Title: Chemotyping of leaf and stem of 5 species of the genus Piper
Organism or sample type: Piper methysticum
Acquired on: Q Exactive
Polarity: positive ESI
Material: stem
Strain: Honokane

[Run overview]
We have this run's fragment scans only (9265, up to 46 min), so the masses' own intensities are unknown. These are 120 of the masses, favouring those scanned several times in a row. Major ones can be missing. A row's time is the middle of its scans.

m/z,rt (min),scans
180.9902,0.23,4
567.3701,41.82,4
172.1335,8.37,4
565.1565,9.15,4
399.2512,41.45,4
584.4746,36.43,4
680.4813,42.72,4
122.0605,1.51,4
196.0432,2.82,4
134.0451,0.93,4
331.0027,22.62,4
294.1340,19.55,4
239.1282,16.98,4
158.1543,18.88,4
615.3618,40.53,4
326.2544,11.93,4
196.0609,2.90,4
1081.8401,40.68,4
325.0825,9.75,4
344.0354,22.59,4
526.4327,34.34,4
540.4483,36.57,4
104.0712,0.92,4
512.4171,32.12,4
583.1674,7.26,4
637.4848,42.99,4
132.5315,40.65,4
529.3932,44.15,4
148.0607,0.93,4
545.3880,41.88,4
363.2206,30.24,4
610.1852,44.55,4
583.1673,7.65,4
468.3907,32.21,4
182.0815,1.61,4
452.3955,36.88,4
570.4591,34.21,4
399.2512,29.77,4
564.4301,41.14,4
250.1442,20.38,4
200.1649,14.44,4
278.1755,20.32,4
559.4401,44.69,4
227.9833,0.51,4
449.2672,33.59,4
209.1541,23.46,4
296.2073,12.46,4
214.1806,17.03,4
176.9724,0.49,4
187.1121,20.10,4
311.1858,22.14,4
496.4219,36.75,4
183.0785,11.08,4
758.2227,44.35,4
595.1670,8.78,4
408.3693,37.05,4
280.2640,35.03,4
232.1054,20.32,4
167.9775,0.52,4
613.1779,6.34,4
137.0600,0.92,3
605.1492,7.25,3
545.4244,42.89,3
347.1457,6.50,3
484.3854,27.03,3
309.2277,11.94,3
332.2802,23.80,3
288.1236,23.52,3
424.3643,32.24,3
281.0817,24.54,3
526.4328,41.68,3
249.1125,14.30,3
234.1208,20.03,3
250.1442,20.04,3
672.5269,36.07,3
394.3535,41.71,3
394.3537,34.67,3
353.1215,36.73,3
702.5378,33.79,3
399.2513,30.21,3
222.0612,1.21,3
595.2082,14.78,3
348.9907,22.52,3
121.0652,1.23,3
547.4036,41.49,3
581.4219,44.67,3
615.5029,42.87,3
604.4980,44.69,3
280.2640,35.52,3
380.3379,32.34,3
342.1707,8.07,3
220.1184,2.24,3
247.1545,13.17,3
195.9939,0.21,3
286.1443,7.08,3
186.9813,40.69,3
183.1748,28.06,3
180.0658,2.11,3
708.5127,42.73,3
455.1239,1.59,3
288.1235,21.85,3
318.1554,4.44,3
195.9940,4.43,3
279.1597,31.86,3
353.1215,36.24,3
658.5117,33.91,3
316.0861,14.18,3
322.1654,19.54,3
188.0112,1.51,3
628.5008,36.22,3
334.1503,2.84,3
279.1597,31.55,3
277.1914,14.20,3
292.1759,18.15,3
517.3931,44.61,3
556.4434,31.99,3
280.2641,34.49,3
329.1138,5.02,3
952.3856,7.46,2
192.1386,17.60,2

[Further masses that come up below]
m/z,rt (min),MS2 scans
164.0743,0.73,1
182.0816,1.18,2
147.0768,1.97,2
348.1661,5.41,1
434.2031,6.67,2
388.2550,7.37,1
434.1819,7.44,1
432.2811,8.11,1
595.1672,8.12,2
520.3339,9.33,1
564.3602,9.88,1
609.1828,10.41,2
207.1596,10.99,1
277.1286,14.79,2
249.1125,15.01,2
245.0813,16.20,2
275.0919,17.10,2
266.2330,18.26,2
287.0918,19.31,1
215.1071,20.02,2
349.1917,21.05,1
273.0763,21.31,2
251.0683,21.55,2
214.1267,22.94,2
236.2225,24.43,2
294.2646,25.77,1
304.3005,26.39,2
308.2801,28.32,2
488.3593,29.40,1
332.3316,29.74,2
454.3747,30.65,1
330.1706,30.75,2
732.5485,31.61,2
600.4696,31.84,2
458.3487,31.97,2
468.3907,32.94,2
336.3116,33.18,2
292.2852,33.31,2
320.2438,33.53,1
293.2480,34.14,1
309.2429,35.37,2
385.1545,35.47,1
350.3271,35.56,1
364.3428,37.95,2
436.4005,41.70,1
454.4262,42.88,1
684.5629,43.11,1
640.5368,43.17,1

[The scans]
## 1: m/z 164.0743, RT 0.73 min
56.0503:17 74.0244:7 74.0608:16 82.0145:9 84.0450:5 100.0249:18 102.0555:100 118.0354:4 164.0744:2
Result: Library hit: S-methylmethionine; C6H14NO2S; [M]+; C[S+](C)CCC(N)C(=O)O.
Peak assignments: m/z 56.0503 C3H6N+ (C3H8O2S lost); m/z 74.0244 C2H4NO2+ (C4H10S lost); m/z 74.0608 C3H8NO+ (C3H6OS lost); m/z 84.0450 C4H6NO+; m/z 102.0555 C4H8NO2+ (C2H6S lost); m/z 164.0744 precursor

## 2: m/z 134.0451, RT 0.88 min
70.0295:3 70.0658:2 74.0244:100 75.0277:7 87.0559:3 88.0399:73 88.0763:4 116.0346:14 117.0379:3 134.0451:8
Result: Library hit: Aspartic acid; C4H7NO4; [M+H]+; NC(CC(=O)O)C(=O)O.
Peak assignments: m/z 70.0295 C3H4NO+ (CH2O2 + H2O lost); m/z 74.0244 C2H4NO2+ (C2H4O2 lost); m/z 88.0399 C3H6NO2+ (CH2O2 lost); m/z 116.0346 C4H6NO3+ (H2O lost); m/z 134.0451 precursor

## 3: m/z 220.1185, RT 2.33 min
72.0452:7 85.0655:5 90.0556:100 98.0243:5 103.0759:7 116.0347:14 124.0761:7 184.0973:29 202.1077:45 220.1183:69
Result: Putatively pantothenic acid (C9H17NO5, [M+H]+): CC(C)(CO)C(O)C(=O)NCCC(=O)O.
Peak assignments: m/z 72.0452 C3H6NO+ (C6H12O4 lost); m/z 85.0655 C5H9O+ (C4H9NO4 lost); m/z 90.0556 C3H8NO2+ (C6H10O3 lost); m/z 98.0243 C4H4NO2+; m/z 103.0759 C5H11O2+ (C4H7NO3 lost); m/z 116.0347 C4H6NO3+ (C5H12O2 lost); m/z 124.0761 C7H10NO+; m/z 184.0973 C9H14NO3+ (2 H2O lost); m/z 202.1077 C9H16NO4+ (H2O lost); m/z 220.1183 precursor

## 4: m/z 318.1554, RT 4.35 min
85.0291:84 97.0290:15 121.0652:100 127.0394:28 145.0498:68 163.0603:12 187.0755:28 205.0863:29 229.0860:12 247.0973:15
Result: C14H20O7, seen as [M+NH4]+. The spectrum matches Salidroside, OCC1OC(OCCc2ccc(O)cc2)C(O)C(O)C1O (MSI level 2). The spectrum does not separate it from 2-[4-(2-hydroxyethyl)phenoxy]-6-(hydroxymethyl)oxane-3,4,5-triol (OCCc1ccc(OC2OC(CO)C(O)C(O)C2O)cc1).
Peak assignments: m/z 85.0291 C4H5O2+; m/z 97.0290 C5H5O2+; m/z 121.0652 C8H9O+ (C6H15NO6 lost); m/z 127.0394 C6H7O3+ (C8H17NO4 lost); m/z 145.0498 C6H9O4+ (C8H15NO3 lost); m/z 163.0603 C6H11O5+ (C8H13NO2 lost); m/z 187.0755 C12H11O2+; m/z 205.0863 C12H13O3+; m/z 229.0860 C14H13O3+; m/z 247.0973 C14H15O4+

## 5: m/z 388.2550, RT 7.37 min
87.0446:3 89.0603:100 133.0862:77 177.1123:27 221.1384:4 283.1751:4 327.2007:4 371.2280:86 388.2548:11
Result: [M+NH4]+ of C16H34O9: Octaethylene glycol, OCCOCCOCCOCCOCCOCCOCCOCCO. Estimated probability 0.92.
Structure candidates for C16H34O9 [M+NH4]+, most likely first: Octaethylene glycol, OCCOCCOCCOCCOCCOCCOCCOCCO, p=0.92; other, p=0.08
Peak assignments: m/z 89.0603 C4H9O2+; m/z 133.0862 C6H13O3+; m/z 177.1123 C8H17O4+; m/z 283.1751 C12H27O7+ (C4H11NO2 lost); m/z 371.2280 C16H35O9+ (NH3 lost); m/z 388.2548 precursor

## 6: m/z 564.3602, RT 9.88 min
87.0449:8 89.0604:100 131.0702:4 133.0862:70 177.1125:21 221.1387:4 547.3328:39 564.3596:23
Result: Neutral formula C24H50O13 ([M+NH4]+); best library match dodecaethylene glycol, SMILES OCCOCCOCCOCCOCCOCCOCCOCCOCCOCCOCCOCCO.
Peak assignments: m/z 87.0449 C4H7O2+; m/z 89.0604 C4H9O2+; m/z 131.0702 C6H11O3+; m/z 133.0862 C6H13O3+; m/z 177.1125 C8H17O4+; m/z 221.1387 C10H21O5+; m/z 547.3328 C24H51O13+ (NH3 lost); m/z 564.3596 precursor

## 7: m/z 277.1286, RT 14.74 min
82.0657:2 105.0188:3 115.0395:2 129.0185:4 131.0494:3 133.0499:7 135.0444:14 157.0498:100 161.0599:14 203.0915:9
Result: Likely Triethyl citrate, CCOC(=O)CC(O)(CC(=O)OCC)C(=O)OCC (C12H20O7, [M+H]+). Estimated probability 0.83. Class: Carboxylic acids and derivatives.
Structure candidates for C12H20O7 [M+H]+, most likely first: Triethyl citrate, CCOC(=O)CC(O)(CC(=O)OCC)C(=O)OCC, p=0.83; other, p=0.17
Peak assignments: m/z 129.0185 C5H5O4+ (C7H16O3 lost); m/z 133.0499 C5H9O4+ (C7H12O3 lost); m/z 135.0444 C8H7O2+; m/z 157.0498 C7H9O4+ (C5H12O3 lost); m/z 161.0599 C10H9O2+; m/z 203.0915 C9H15O5+ (C3H6O2 lost)

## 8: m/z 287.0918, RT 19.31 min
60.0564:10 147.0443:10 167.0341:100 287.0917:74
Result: [M+H]+ of C16H14O5; a weak lead is Sakuranetin, COc1cc(O)c2c(c1)OC(c1ccc(O)cc1)CC2=O or something close to it. Estimated probability 0.52.
Structure candidates for C16H14O5 [M+H]+, most likely first: Sakuranetin, COc1cc(O)c2c(c1)OC(c1ccc(O)cc1)CC2=O, p=0.34; Helichrysetin, COc1cc(O)cc(O)c1C(=O)C=Cc1ccc(O)cc1, p=0.09; COc1cc(O)cc2c1C(=O)CC(c1ccc(O)cc1)O2, p=0.07; other, p=0.50
Peak assignments: m/z 147.0443 C9H7O2+ (C7H8O3 lost); m/z 167.0341 C8H7O4+ (C8H8O lost); m/z 287.0917 precursor

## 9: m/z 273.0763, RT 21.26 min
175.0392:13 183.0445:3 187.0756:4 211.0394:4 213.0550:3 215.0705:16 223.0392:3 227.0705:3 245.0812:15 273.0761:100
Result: [M+H]+ of C15H12O5; a weak lead is COc1cc(C=Cc2ccc3c(c2)OCO3)oc(=O)c1 or something close to it. Estimated probability 0.52.
Structure candidates for C15H12O5 [M+H]+, most likely first: COc1cc(C=Cc2ccc3c(c2)OCO3)oc(=O)c1, p=0.42; other, p=0.58
Peak assignments: m/z 175.0392 C10H7O3+ (C5H6O2 lost); m/z 183.0445 C12H7O2+ (C3H6O3 lost); m/z 187.0756 C12H11O2+ (C3H2O3 lost); m/z 211.0394 C13H7O3+ (C2H6O2 lost); m/z 213.0550 C13H9O3+ (C2H4O2 lost); m/z 215.0705 C13H11O3+ (C2H2O2 lost); m/z 227.0705 C14H11O3+ (CH2O2 lost); m/z 245.0812 C14H13O4+ (CO lost); m/z 273.0761 precursor

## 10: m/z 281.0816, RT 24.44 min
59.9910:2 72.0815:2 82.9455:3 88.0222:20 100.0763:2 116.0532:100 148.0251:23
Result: [M+H]+ of C10H20N2OS3; a weak lead is S-(diethylcarbamothioylsulfanyl) N,N-diethylcarbamothioate, CCN(CC)C(=O)SSC(=S)N(CC)CC or something close to it. Estimated probability 0.52.
Structure candidates for C10H20N2OS3 [M+H]+, most likely first: S-(diethylcarbamothioylsulfanyl) N,N-diethylcarbamothioate, CCN(CC)C(=O)SSC(=S)N(CC)CC, p=0.43; other, p=0.57
Peak assignments: m/z 88.0222 C3H6NS+ (C7H15NOS2 lost); m/z 116.0532 C5H10NS+ (C5H11NOS2 lost); m/z 148.0251 C5H10NS2+ (C5H11NOS lost)

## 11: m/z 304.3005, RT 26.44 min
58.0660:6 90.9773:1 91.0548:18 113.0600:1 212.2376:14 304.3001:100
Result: Benzododecinium, CCCCCCCCCCCC[N+](C)(C)Cc1ccccc1 or a close isomer (C21H38N, [M]+). Estimated probability 0.98.
Peak assignments: m/z 58.0660 C3H8N+; m/z 91.0548 C7H7+; m/z 212.2376 C14H30N+ (C7H8 lost); m/z 304.3001 precursor

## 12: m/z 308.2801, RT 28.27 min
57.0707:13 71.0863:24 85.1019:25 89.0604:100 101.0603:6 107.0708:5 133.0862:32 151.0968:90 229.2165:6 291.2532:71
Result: [M+NH4]+ of C16H34O4; a weak lead is 2-[2-(2-decoxyethoxy)ethoxy]ethanol, CCCCCCCCCCOCCOCCOCCO or something close to it. Estimated probability 0.55.
Peak assignments: m/z 57.0707 C4H9+; m/z 71.0863 C5H11+; m/z 85.1019 C6H13+; m/z 101.0603 C5H9O2+; m/z 107.0708 C4H11O3+; m/z 151.0968 C6H15O4+ (C10H23N lost); m/z 229.2165 C14H29O2+; m/z 291.2532 C16H35O4+ (NH3 lost)

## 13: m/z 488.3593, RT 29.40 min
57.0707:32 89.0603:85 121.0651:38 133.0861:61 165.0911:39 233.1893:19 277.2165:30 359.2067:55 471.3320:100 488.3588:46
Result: Likely CC(C)(C)CC(C)(C)c1ccc(OCCOCCOCCOCCOCCOCCO)cc1 (C26H46O7, [M+NH4]+). Estimated probability 0.78. Class: Benzene and substituted derivatives.
Structure candidates for C26H46O7 [M+NH4]+, most likely first: CC(C)(C)CC(C)(C)c1ccc(OCCOCCOCCOCCOCCOCCO)cc1, p=0.78; other, p=0.22
Peak assignments: m/z 57.0707 C4H9+; m/z 121.0651 C8H9O+; m/z 165.0911 C10H13O2+; m/z 359.2067 C18H31O7+ (C8H19N lost); m/z 471.3320 C26H47O7+ (NH3 lost); m/z 488.3588 precursor

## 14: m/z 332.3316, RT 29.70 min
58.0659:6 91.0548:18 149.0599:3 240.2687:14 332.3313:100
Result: Benzyl-dimethyl-tetradecylammonium, CCCCCCCCCCCCCC[N+](C)(C)Cc1ccccc1 or a close isomer (C23H42N, [M]+). Estimated probability 0.96.
Peak assignments: m/z 58.0659 C3H8N+; m/z 91.0548 C7H7+; m/z 240.2687 C16H34N+ (C7H8 lost); m/z 332.3313 precursor

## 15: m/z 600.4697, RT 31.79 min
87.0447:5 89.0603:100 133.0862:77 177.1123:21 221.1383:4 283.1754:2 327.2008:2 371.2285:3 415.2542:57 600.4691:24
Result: [M+NH4]+ of C30H62O10; probably Polidocanol, CCCCCCCCCCCCOCCOCCOCCOCCOCCOCCOCCOCCOCCO or a near isomer. Estimated probability 0.72.
Peak assignments: m/z 87.0447 C4H7O2+; m/z 89.0603 C4H9O2+; m/z 133.0862 C6H13O3+; m/z 177.1123 C8H17O4+; m/z 221.1383 C10H21O5+; m/z 415.2542 C18H39O10+ (C12H27N lost); m/z 600.4691 precursor

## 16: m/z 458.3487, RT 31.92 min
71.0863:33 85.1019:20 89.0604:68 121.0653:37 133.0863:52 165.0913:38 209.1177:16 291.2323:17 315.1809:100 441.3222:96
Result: [M+NH4]+ of C25H44O6; a weak lead is CCCCCCC(C)(C)c1ccc(OCCOCCOCCOCCOCCO)cc1 or something close to it. Estimated probability 0.52.
Structure candidates for C25H44O6 [M+NH4]+, most likely first: CCCCCCC(C)(C)c1ccc(OCCOCCOCCOCCOCCO)cc1, p=0.40; CCCCCCCCCc1ccc(OCCOCCOCCOCCOCCO)cc1, p=0.12; CCC(C)CCC(CC)c1ccc(OCCOCCOCCOCCOCCO)cc1, p=0.03; other, p=0.45
Peak assignments: m/z 71.0863 C5H11+; m/z 85.1019 C6H13+; m/z 121.0653 C8H9O+; m/z 165.0913 C10H13O2+; m/z 209.1177 C12H17O3+; m/z 315.1809 C16H27O6+ (C9H21N lost); m/z 441.3222 C25H45O6+ (NH3 lost)

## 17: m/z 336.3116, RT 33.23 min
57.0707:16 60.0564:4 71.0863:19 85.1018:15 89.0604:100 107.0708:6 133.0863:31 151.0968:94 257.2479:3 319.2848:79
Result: [M+NH4]+ of C18H38O4; probably Triethylene Glycol Monododecyl Ether, CCCCCCCCCCCCOCCOCCOCCO or a near isomer. Estimated probability 0.71.
Peak assignments: m/z 57.0707 C4H9+; m/z 71.0863 C5H11+; m/z 85.1018 C6H13+; m/z 107.0708 C4H11O3+; m/z 151.0968 C6H15O4+ (C12H27N lost); m/z 319.2848 C18H39O4+ (NH3 lost)

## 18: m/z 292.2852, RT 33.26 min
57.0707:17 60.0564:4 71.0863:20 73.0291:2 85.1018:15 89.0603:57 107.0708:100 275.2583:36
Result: [M+NH4]+ of C16H34O3; a weak lead is 2-(2-dodecoxyethoxy)ethanol, CCCCCCCCCCCCOCCOCCO or something close to it. Estimated probability 0.53. Class: Organooxygen compounds.
Peak assignments: m/z 57.0707 C4H9+; m/z 71.0863 C5H11+; m/z 85.1018 C6H13+; m/z 107.0708 C4H11O3+ (C12H27N lost); m/z 275.2583 C16H35O3+ (NH3 lost)

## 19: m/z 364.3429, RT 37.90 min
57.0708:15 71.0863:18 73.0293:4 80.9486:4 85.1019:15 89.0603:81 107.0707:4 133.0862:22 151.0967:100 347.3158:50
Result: [M+NH4]+ of C20H42O4; a weak lead is 2-[2-(2-tetradecoxyethoxy)ethoxy]ethanol, CCCCCCCCCCCCCCOCCOCCOCCO or something close to it. Estimated probability 0.60.
Peak assignments: m/z 57.0708 C4H9+; m/z 71.0863 C5H11+; m/z 73.0293 C3H5O2+; m/z 85.1019 C6H13+; m/z 107.0707 C4H11O3+; m/z 151.0967 C6H15O4+; m/z 347.3158 C20H43O4+ (NH3 lost)

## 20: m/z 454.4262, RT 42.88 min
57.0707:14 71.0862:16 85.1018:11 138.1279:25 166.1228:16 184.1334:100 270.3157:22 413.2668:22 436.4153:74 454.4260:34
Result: [M+H]+ of C28H55NO3; probably 10-(octadecylamino)-10-oxodecanoic acid, CCCCCCCCCCCCCCCCCCNC(=O)CCCCCCCCC(=O)O or a near isomer. Estimated probability 0.74.
Peak assignments: m/z 57.0707 C4H9+; m/z 71.0862 C5H11+; m/z 85.1018 C6H13+; m/z 138.1279 C9H16N+; m/z 166.1228 C10H16NO+; m/z 184.1334 C10H18NO2+; m/z 270.3157 C18H40N+ (C10H16O3 lost); m/z 436.4153 C28H54NO2+ (H2O lost); m/z 454.4260 precursor

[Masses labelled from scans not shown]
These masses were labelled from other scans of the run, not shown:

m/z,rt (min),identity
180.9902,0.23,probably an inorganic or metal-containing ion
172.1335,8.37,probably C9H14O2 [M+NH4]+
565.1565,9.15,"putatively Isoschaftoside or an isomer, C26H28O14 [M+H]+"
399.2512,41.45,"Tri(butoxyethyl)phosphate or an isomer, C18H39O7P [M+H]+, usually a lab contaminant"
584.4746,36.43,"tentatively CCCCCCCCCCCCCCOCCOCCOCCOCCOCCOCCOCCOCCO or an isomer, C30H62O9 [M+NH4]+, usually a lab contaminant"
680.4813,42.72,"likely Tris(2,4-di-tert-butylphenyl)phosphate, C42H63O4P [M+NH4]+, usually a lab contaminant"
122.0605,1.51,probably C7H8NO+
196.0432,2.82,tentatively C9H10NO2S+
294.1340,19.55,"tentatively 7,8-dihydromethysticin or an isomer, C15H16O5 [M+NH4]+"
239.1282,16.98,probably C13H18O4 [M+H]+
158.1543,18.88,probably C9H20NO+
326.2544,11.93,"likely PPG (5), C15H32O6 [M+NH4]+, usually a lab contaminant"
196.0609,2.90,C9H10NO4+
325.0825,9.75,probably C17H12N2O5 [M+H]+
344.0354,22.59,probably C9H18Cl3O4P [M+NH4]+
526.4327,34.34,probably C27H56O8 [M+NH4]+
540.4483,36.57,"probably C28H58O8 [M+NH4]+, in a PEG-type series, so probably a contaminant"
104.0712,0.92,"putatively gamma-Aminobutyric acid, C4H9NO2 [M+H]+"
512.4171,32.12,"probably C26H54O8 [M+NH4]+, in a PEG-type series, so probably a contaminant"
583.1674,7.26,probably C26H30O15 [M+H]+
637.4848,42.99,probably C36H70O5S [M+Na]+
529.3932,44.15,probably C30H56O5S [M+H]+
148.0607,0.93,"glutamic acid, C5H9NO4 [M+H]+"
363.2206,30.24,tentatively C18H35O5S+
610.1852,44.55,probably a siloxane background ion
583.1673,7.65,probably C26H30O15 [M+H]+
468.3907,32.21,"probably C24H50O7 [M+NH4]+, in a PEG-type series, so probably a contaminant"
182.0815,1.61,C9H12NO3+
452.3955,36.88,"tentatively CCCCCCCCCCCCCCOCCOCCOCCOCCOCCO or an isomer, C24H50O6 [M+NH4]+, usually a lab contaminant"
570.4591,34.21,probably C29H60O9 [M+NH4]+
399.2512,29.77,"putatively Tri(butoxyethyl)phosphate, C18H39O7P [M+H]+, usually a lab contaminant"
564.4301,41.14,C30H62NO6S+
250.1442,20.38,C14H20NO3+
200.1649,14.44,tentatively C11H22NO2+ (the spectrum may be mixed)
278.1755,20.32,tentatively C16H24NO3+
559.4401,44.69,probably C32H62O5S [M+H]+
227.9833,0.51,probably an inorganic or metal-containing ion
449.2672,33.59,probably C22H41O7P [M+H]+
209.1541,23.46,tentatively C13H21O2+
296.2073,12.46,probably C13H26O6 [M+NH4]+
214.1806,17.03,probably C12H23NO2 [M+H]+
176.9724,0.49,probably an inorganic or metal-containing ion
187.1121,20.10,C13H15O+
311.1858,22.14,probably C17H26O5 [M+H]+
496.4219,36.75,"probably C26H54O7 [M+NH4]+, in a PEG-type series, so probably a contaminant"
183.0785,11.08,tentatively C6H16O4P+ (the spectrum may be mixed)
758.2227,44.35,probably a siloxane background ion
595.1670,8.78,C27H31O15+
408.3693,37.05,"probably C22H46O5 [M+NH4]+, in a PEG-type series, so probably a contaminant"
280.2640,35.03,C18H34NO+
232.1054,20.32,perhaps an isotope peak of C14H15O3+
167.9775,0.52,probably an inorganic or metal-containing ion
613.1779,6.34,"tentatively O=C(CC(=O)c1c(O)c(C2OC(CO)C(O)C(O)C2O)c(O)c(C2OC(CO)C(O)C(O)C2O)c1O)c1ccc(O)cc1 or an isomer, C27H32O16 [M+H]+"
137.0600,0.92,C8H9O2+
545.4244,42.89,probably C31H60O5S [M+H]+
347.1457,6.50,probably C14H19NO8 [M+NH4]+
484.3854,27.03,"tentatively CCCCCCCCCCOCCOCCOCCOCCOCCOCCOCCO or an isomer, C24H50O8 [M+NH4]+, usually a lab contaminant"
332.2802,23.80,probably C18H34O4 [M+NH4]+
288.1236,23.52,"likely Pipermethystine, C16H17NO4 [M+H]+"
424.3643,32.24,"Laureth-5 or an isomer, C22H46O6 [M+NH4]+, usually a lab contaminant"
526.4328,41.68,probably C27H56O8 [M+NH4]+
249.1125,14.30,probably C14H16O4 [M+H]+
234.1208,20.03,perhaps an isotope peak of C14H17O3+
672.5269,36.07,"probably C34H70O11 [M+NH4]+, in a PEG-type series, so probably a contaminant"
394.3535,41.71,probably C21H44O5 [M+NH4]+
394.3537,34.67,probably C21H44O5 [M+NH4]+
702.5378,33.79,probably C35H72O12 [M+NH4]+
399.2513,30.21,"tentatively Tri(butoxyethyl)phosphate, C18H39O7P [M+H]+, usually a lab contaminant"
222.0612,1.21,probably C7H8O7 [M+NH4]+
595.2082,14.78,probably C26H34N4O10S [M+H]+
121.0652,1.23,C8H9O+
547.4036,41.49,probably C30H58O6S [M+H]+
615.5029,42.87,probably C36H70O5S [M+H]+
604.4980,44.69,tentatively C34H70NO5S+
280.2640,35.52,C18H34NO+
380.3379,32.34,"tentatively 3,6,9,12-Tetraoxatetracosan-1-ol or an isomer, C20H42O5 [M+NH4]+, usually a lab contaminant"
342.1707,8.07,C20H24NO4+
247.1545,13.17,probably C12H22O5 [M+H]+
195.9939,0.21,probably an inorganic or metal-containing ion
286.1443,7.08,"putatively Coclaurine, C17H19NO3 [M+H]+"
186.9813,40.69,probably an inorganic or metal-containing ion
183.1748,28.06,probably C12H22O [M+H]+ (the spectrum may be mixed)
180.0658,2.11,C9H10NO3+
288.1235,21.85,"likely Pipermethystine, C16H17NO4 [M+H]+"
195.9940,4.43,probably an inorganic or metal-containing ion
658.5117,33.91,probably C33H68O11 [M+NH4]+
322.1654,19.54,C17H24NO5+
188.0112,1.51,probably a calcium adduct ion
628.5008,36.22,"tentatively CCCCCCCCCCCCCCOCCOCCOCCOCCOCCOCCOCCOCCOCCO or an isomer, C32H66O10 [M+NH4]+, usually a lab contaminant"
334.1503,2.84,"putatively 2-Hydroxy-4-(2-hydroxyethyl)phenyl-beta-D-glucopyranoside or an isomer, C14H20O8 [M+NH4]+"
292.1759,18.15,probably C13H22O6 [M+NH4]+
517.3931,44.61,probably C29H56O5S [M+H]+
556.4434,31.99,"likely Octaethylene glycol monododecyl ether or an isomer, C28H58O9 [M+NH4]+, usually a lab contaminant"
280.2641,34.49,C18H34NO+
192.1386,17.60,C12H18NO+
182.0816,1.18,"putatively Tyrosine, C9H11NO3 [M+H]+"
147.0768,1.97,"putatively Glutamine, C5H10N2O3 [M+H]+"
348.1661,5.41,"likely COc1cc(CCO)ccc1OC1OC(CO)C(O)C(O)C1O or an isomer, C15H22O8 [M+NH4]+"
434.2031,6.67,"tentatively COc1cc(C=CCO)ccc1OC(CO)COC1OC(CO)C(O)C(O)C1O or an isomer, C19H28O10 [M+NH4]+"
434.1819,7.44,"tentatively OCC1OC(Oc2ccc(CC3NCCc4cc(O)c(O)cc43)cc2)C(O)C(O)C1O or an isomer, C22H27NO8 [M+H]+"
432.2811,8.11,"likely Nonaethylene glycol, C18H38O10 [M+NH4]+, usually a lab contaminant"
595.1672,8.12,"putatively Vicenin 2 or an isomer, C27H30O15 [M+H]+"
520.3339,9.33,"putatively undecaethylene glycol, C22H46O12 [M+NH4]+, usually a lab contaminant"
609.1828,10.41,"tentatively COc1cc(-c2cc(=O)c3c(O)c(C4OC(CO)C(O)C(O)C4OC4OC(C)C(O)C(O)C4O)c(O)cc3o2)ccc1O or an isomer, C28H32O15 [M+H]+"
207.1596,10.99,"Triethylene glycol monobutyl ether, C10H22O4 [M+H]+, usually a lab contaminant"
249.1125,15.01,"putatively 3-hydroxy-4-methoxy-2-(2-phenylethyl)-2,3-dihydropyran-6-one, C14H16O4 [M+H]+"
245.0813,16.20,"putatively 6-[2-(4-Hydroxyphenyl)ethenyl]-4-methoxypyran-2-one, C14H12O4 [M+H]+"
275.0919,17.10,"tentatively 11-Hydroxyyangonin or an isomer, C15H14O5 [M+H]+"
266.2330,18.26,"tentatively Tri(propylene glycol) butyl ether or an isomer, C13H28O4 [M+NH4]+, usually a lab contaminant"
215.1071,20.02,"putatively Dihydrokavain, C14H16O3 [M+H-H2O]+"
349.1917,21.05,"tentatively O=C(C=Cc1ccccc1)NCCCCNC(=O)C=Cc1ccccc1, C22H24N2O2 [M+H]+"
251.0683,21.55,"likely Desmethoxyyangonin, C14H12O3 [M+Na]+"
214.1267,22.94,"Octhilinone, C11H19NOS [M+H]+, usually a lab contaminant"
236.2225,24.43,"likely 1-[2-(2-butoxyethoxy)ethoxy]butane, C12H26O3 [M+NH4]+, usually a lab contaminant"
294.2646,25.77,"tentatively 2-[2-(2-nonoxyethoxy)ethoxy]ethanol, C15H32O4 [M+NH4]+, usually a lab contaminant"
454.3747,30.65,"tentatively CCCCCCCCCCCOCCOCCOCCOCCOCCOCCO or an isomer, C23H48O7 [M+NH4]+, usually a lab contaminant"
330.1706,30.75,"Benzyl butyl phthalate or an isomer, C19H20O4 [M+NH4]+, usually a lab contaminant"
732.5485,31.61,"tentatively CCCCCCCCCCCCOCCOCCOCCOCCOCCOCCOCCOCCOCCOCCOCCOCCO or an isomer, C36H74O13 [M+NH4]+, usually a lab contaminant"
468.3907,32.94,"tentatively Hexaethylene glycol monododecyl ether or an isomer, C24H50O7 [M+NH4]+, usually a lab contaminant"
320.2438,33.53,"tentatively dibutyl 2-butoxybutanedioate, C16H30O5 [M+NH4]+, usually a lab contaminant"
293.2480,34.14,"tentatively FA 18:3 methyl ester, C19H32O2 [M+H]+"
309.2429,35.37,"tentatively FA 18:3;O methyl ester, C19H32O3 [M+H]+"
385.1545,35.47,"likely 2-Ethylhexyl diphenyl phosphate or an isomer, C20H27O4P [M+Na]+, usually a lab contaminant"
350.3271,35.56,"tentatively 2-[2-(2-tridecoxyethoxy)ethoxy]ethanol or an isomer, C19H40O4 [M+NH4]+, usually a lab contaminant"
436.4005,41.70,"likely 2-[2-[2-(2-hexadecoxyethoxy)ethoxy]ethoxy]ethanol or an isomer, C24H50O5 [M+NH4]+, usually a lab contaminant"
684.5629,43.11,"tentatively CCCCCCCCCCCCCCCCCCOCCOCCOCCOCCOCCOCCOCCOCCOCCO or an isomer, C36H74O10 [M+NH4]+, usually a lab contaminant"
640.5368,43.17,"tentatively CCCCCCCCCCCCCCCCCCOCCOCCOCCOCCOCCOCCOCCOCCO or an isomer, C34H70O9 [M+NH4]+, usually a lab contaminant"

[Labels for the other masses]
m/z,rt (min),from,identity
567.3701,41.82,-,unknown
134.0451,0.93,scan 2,"putatively Aspartic acid, C4H7NO4 [M+H]+"
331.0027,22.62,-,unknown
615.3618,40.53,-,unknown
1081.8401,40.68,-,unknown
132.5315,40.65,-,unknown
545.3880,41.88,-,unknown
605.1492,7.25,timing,probably [M+Na]+ of the molecule that gives 583.1674 (C26H30O15)
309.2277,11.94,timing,"probably [M+H]+ of the molecule that gives 326.2544 (likely PPG (5)), usually a lab contaminant"
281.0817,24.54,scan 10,"tentatively S-(diethylcarbamothioylsulfanyl) N,N-diethylcarbamothioate or an isomer, C10H20N2OS3 [M+H]+, usually a lab contaminant"
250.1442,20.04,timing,probably [M+NH4]+ of the molecule that gives 215.1071 (putatively Dihydrokavain)
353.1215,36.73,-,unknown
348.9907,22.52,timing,probably [M+Na]+ of the molecule that gives 344.0354 (C9H18Cl3O4P)
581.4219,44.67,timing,probably [M+Na]+ of the molecule that gives 559.4401 (C32H62O5S)
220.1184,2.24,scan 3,"putatively pantothenic acid, C9H17NO5 [M+H]+"
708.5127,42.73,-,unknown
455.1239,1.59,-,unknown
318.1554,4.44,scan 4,"putatively Salidroside or an isomer, C14H20O7 [M+NH4]+"
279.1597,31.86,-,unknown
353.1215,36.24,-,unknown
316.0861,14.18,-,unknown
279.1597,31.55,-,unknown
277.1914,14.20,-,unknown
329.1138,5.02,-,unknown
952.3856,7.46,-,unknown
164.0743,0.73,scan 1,"putatively S-methylmethionine, C6H14NO2S [M]+"
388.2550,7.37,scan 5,"Octaethylene glycol, C16H34O9 [M+NH4]+, usually a lab contaminant"
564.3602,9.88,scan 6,"putatively dodecaethylene glycol, C24H50O13 [M+NH4]+, usually a lab contaminant"
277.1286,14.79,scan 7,"likely Triethyl citrate, C12H20O7 [M+H]+, usually a lab contaminant"
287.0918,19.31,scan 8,"tentatively Sakuranetin or an isomer, C16H14O5 [M+H]+"
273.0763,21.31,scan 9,"tentatively COc1cc(C=Cc2ccc3c(c2)OCO3)oc(=O)c1 or an isomer, C15H12O5 [M+H]+"
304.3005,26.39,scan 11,"Benzododecinium or an isomer, C21H38N [M]+, usually a lab contaminant"
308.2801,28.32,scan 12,"tentatively 2-[2-(2-decoxyethoxy)ethoxy]ethanol or an isomer, C16H34O4 [M+NH4]+, usually a lab contaminant"
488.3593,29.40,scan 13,"likely CC(C)(C)CC(C)(C)c1ccc(OCCOCCOCCOCCOCCOCCO)cc1, C26H46O7 [M+NH4]+, usually a lab contaminant"
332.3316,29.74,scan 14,"Benzyl-dimethyl-tetradecylammonium or an isomer, C23H42N [M]+, usually a lab contaminant"
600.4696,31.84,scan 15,"likely Polidocanol or an isomer, C30H62O10 [M+NH4]+, usually a lab contaminant"
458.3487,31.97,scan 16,"tentatively CCCCCCC(C)(C)c1ccc(OCCOCCOCCOCCOCCO)cc1 or an isomer, C25H44O6 [M+NH4]+, usually a lab contaminant"
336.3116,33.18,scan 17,"likely Triethylene Glycol Monododecyl Ether or an isomer, C18H38O4 [M+NH4]+, usually a lab contaminant"
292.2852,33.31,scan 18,"tentatively 2-(2-dodecoxyethoxy)ethanol or an isomer, C16H34O3 [M+NH4]+, usually a lab contaminant"
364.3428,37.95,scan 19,"tentatively 2-[2-(2-tetradecoxyethoxy)ethoxy]ethanol or an isomer, C20H42O4 [M+NH4]+, usually a lab contaminant"
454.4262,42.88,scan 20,"likely 10-(octadecylamino)-10-oxodecanoic acid or an isomer, C28H55NO3 [M+H]+, usually a lab contaminant"

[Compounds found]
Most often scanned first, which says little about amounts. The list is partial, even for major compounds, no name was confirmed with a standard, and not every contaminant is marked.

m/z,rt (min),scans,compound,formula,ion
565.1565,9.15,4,putatively Isoschaftoside or an isomer,C26H28O14,[M+H]+
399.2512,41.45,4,"Tri(butoxyethyl)phosphate or an isomer, usually a lab contaminant",C18H39O7P,[M+H]+
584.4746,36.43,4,"tentatively CCCCCCCCCCCCCCOCCOCCOCCOCCOCCOCCOCCOCCO or an isomer, usually a lab contaminant",C30H62O9,[M+NH4]+
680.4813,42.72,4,"likely Tris(2,4-di-tert-butylphenyl)phosphate, usually a lab contaminant",C42H63O4P,[M+NH4]+
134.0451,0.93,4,putatively Aspartic acid,C4H7NO4,[M+H]+
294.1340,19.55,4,"tentatively 7,8-dihydromethysticin or an isomer",C15H16O5,[M+NH4]+
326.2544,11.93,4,"likely PPG (5), usually a lab contaminant",C15H32O6,[M+NH4]+
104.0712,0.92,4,putatively gamma-Aminobutyric acid,C4H9NO2,[M+H]+
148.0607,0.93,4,glutamic acid,C5H9NO4,[M+H]+
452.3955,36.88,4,"tentatively CCCCCCCCCCCCCCOCCOCCOCCOCCOCCO or an isomer, usually a lab contaminant",C24H50O6,[M+NH4]+
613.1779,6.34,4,tentatively O=C(CC(=O)c1c(O)c(C2OC(CO)C(O)C(O)C2O)c(O)c(C2OC(CO)C(O)C(O)C2O)c1O)c1ccc(O)cc1 or an isomer,C27H32O16,[M+H]+
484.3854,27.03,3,"tentatively CCCCCCCCCCOCCOCCOCCOCCOCCOCCOCCO or an isomer, usually a lab contaminant",C24H50O8,[M+NH4]+
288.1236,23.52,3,likely Pipermethystine,C16H17NO4,[M+H]+
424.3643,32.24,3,"Laureth-5 or an isomer, usually a lab contaminant",C22H46O6,[M+NH4]+
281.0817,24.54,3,"tentatively S-(diethylcarbamothioylsulfanyl) N,N-diethylcarbamothioate or an isomer, usually a lab contaminant",C10H20N2OS3,[M+H]+
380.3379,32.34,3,"tentatively 3,6,9,12-Tetraoxatetracosan-1-ol or an isomer, usually a lab contaminant",C20H42O5,[M+NH4]+
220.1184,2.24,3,putatively pantothenic acid,C9H17NO5,[M+H]+
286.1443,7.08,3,putatively Coclaurine,C17H19NO3,[M+H]+
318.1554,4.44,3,putatively Salidroside or an isomer,C14H20O7,[M+NH4]+
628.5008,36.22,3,"tentatively CCCCCCCCCCCCCCOCCOCCOCCOCCOCCOCCOCCOCCOCCO or an isomer, usually a lab contaminant",C32H66O10,[M+NH4]+
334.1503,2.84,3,putatively 2-Hydroxy-4-(2-hydroxyethyl)phenyl-beta-D-glucopyranoside or an isomer,C14H20O8,[M+NH4]+
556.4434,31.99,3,"likely Octaethylene glycol monododecyl ether or an isomer, usually a lab contaminant",C28H58O9,[M+NH4]+
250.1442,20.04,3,putatively Dihydrokavain,C14H16O3,probably [M+NH4]+
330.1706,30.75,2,"Benzyl butyl phthalate or an isomer, usually a lab contaminant",C19H20O4,[M+NH4]+
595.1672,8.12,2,putatively Vicenin 2 or an isomer,C27H30O15,[M+H]+
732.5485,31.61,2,"tentatively CCCCCCCCCCCCOCCOCCOCCOCCOCCOCCOCCOCCOCCOCCOCCOCCO or an isomer, usually a lab contaminant",C36H74O13,[M+NH4]+
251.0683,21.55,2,likely Desmethoxyyangonin,C14H12O3,[M+Na]+
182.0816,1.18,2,putatively Tyrosine,C9H11NO3,[M+H]+
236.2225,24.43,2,"likely 1-[2-(2-butoxyethoxy)ethoxy]butane, usually a lab contaminant",C12H26O3,[M+NH4]+
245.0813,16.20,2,putatively 6-[2-(4-Hydroxyphenyl)ethenyl]-4-methoxypyran-2-one,C14H12O4,[M+H]+
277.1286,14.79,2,"likely Triethyl citrate, usually a lab contaminant",C12H20O7,[M+H]+
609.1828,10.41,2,tentatively COc1cc(-c2cc(=O)c3c(O)c(C4OC(CO)C(O)C(O)C4OC4OC(C)C(O)C(O)C4O)c(O)cc3o2)ccc1O or an isomer,C28H32O15,[M+H]+
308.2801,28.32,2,"tentatively 2-[2-(2-decoxyethoxy)ethoxy]ethanol or an isomer, usually a lab contaminant",C16H34O4,[M+NH4]+
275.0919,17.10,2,tentatively 11-Hydroxyyangonin or an isomer,C15H14O5,[M+H]+
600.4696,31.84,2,"likely Polidocanol or an isomer, usually a lab contaminant",C30H62O10,[M+NH4]+
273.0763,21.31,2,tentatively COc1cc(C=Cc2ccc3c(c2)OCO3)oc(=O)c1 or an isomer,C15H12O5,[M+H]+
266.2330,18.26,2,"tentatively Tri(propylene glycol) butyl ether or an isomer, usually a lab contaminant",C13H28O4,[M+NH4]+
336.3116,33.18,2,"likely Triethylene Glycol Monododecyl Ether or an isomer, usually a lab contaminant",C18H38O4,[M+NH4]+
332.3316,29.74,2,"Benzyl-dimethyl-tetradecylammonium or an isomer, usually a lab contaminant",C23H42N,[M]+
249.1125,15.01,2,"putatively 3-hydroxy-4-methoxy-2-(2-phenylethyl)-2,3-dihydropyran-6-one",C14H16O4,[M+H]+
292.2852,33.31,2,"tentatively 2-(2-dodecoxyethoxy)ethanol or an isomer, usually a lab contaminant",C16H34O3,[M+NH4]+
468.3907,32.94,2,"tentatively Hexaethylene glycol monododecyl ether or an isomer, usually a lab contaminant",C24H50O7,[M+NH4]+
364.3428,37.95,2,"tentatively 2-[2-(2-tetradecoxyethoxy)ethoxy]ethanol or an isomer, usually a lab contaminant",C20H42O4,[M+NH4]+
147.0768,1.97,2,putatively Glutamine,C5H10N2O3,[M+H]+
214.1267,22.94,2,"Octhilinone, usually a lab contaminant",C11H19NOS,[M+H]+
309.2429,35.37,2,tentatively FA 18:3;O methyl ester,C19H32O3,[M+H]+
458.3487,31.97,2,"tentatively CCCCCCC(C)(C)c1ccc(OCCOCCOCCOCCOCCO)cc1 or an isomer, usually a lab contaminant",C25H44O6,[M+NH4]+
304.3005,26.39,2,"Benzododecinium or an isomer, usually a lab contaminant",C21H38N,[M]+
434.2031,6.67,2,tentatively COc1cc(C=CCO)ccc1OC(CO)COC1OC(CO)C(O)C(O)C1O or an isomer,C19H28O10,[M+NH4]+
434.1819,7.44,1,tentatively OCC1OC(Oc2ccc(CC3NCCc4cc(O)c(O)cc43)cc2)C(O)C(O)C1O or an isomer,C22H27NO8,[M+H]+
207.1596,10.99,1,"Triethylene glycol monobutyl ether, usually a lab contaminant",C10H22O4,[M+H]+
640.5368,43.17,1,"tentatively CCCCCCCCCCCCCCCCCCOCCOCCOCCOCCOCCOCCOCCOCCO or an isomer, usually a lab contaminant",C34H70O9,[M+NH4]+
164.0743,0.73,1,putatively S-methylmethionine,C6H14NO2S,[M]+
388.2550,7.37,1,"Octaethylene glycol, usually a lab contaminant",C16H34O9,[M+NH4]+
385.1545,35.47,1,"likely 2-Ethylhexyl diphenyl phosphate or an isomer, usually a lab contaminant",C20H27O4P,[M+Na]+
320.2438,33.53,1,"tentatively dibutyl 2-butoxybutanedioate, usually a lab contaminant",C16H30O5,[M+NH4]+
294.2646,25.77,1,"tentatively 2-[2-(2-nonoxyethoxy)ethoxy]ethanol, usually a lab contaminant",C15H32O4,[M+NH4]+
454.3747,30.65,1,"tentatively CCCCCCCCCCCOCCOCCOCCOCCOCCOCCO or an isomer, usually a lab contaminant",C23H48O7,[M+NH4]+
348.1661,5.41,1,likely COc1cc(CCO)ccc1OC1OC(CO)C(O)C(O)C1O or an isomer,C15H22O8,[M+NH4]+
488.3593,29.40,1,"likely CC(C)(C)CC(C)(C)c1ccc(OCCOCCOCCOCCOCCOCCO)cc1, usually a lab contaminant",C26H46O7,[M+NH4]+
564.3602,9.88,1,"putatively dodecaethylene glycol, usually a lab contaminant",C24H50O13,[M+NH4]+
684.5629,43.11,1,"tentatively CCCCCCCCCCCCCCCCCCOCCOCCOCCOCCOCCOCCOCCOCCOCCO or an isomer, usually a lab contaminant",C36H74O10,[M+NH4]+
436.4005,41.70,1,"likely 2-[2-[2-(2-hexadecoxyethoxy)ethoxy]ethoxy]ethanol or an isomer, usually a lab contaminant",C24H50O5,[M+NH4]+
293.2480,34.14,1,tentatively FA 18:3 methyl ester,C19H32O2,[M+H]+
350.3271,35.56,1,"tentatively 2-[2-(2-tridecoxyethoxy)ethoxy]ethanol or an isomer, usually a lab contaminant",C19H40O4,[M+NH4]+
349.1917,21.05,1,tentatively O=C(C=Cc1ccccc1)NCCCCNC(=O)C=Cc1ccccc1,C22H24N2O2,[M+H]+
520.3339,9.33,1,"putatively undecaethylene glycol, usually a lab contaminant",C22H46O12,[M+NH4]+
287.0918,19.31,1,tentatively Sakuranetin or an isomer,C16H14O5,[M+H]+
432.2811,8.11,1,"likely Nonaethylene glycol, usually a lab contaminant",C18H38O10,[M+NH4]+
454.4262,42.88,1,"likely 10-(octadecylamino)-10-oxodecanoic acid or an isomer, usually a lab contaminant",C28H55NO3,[M+H]+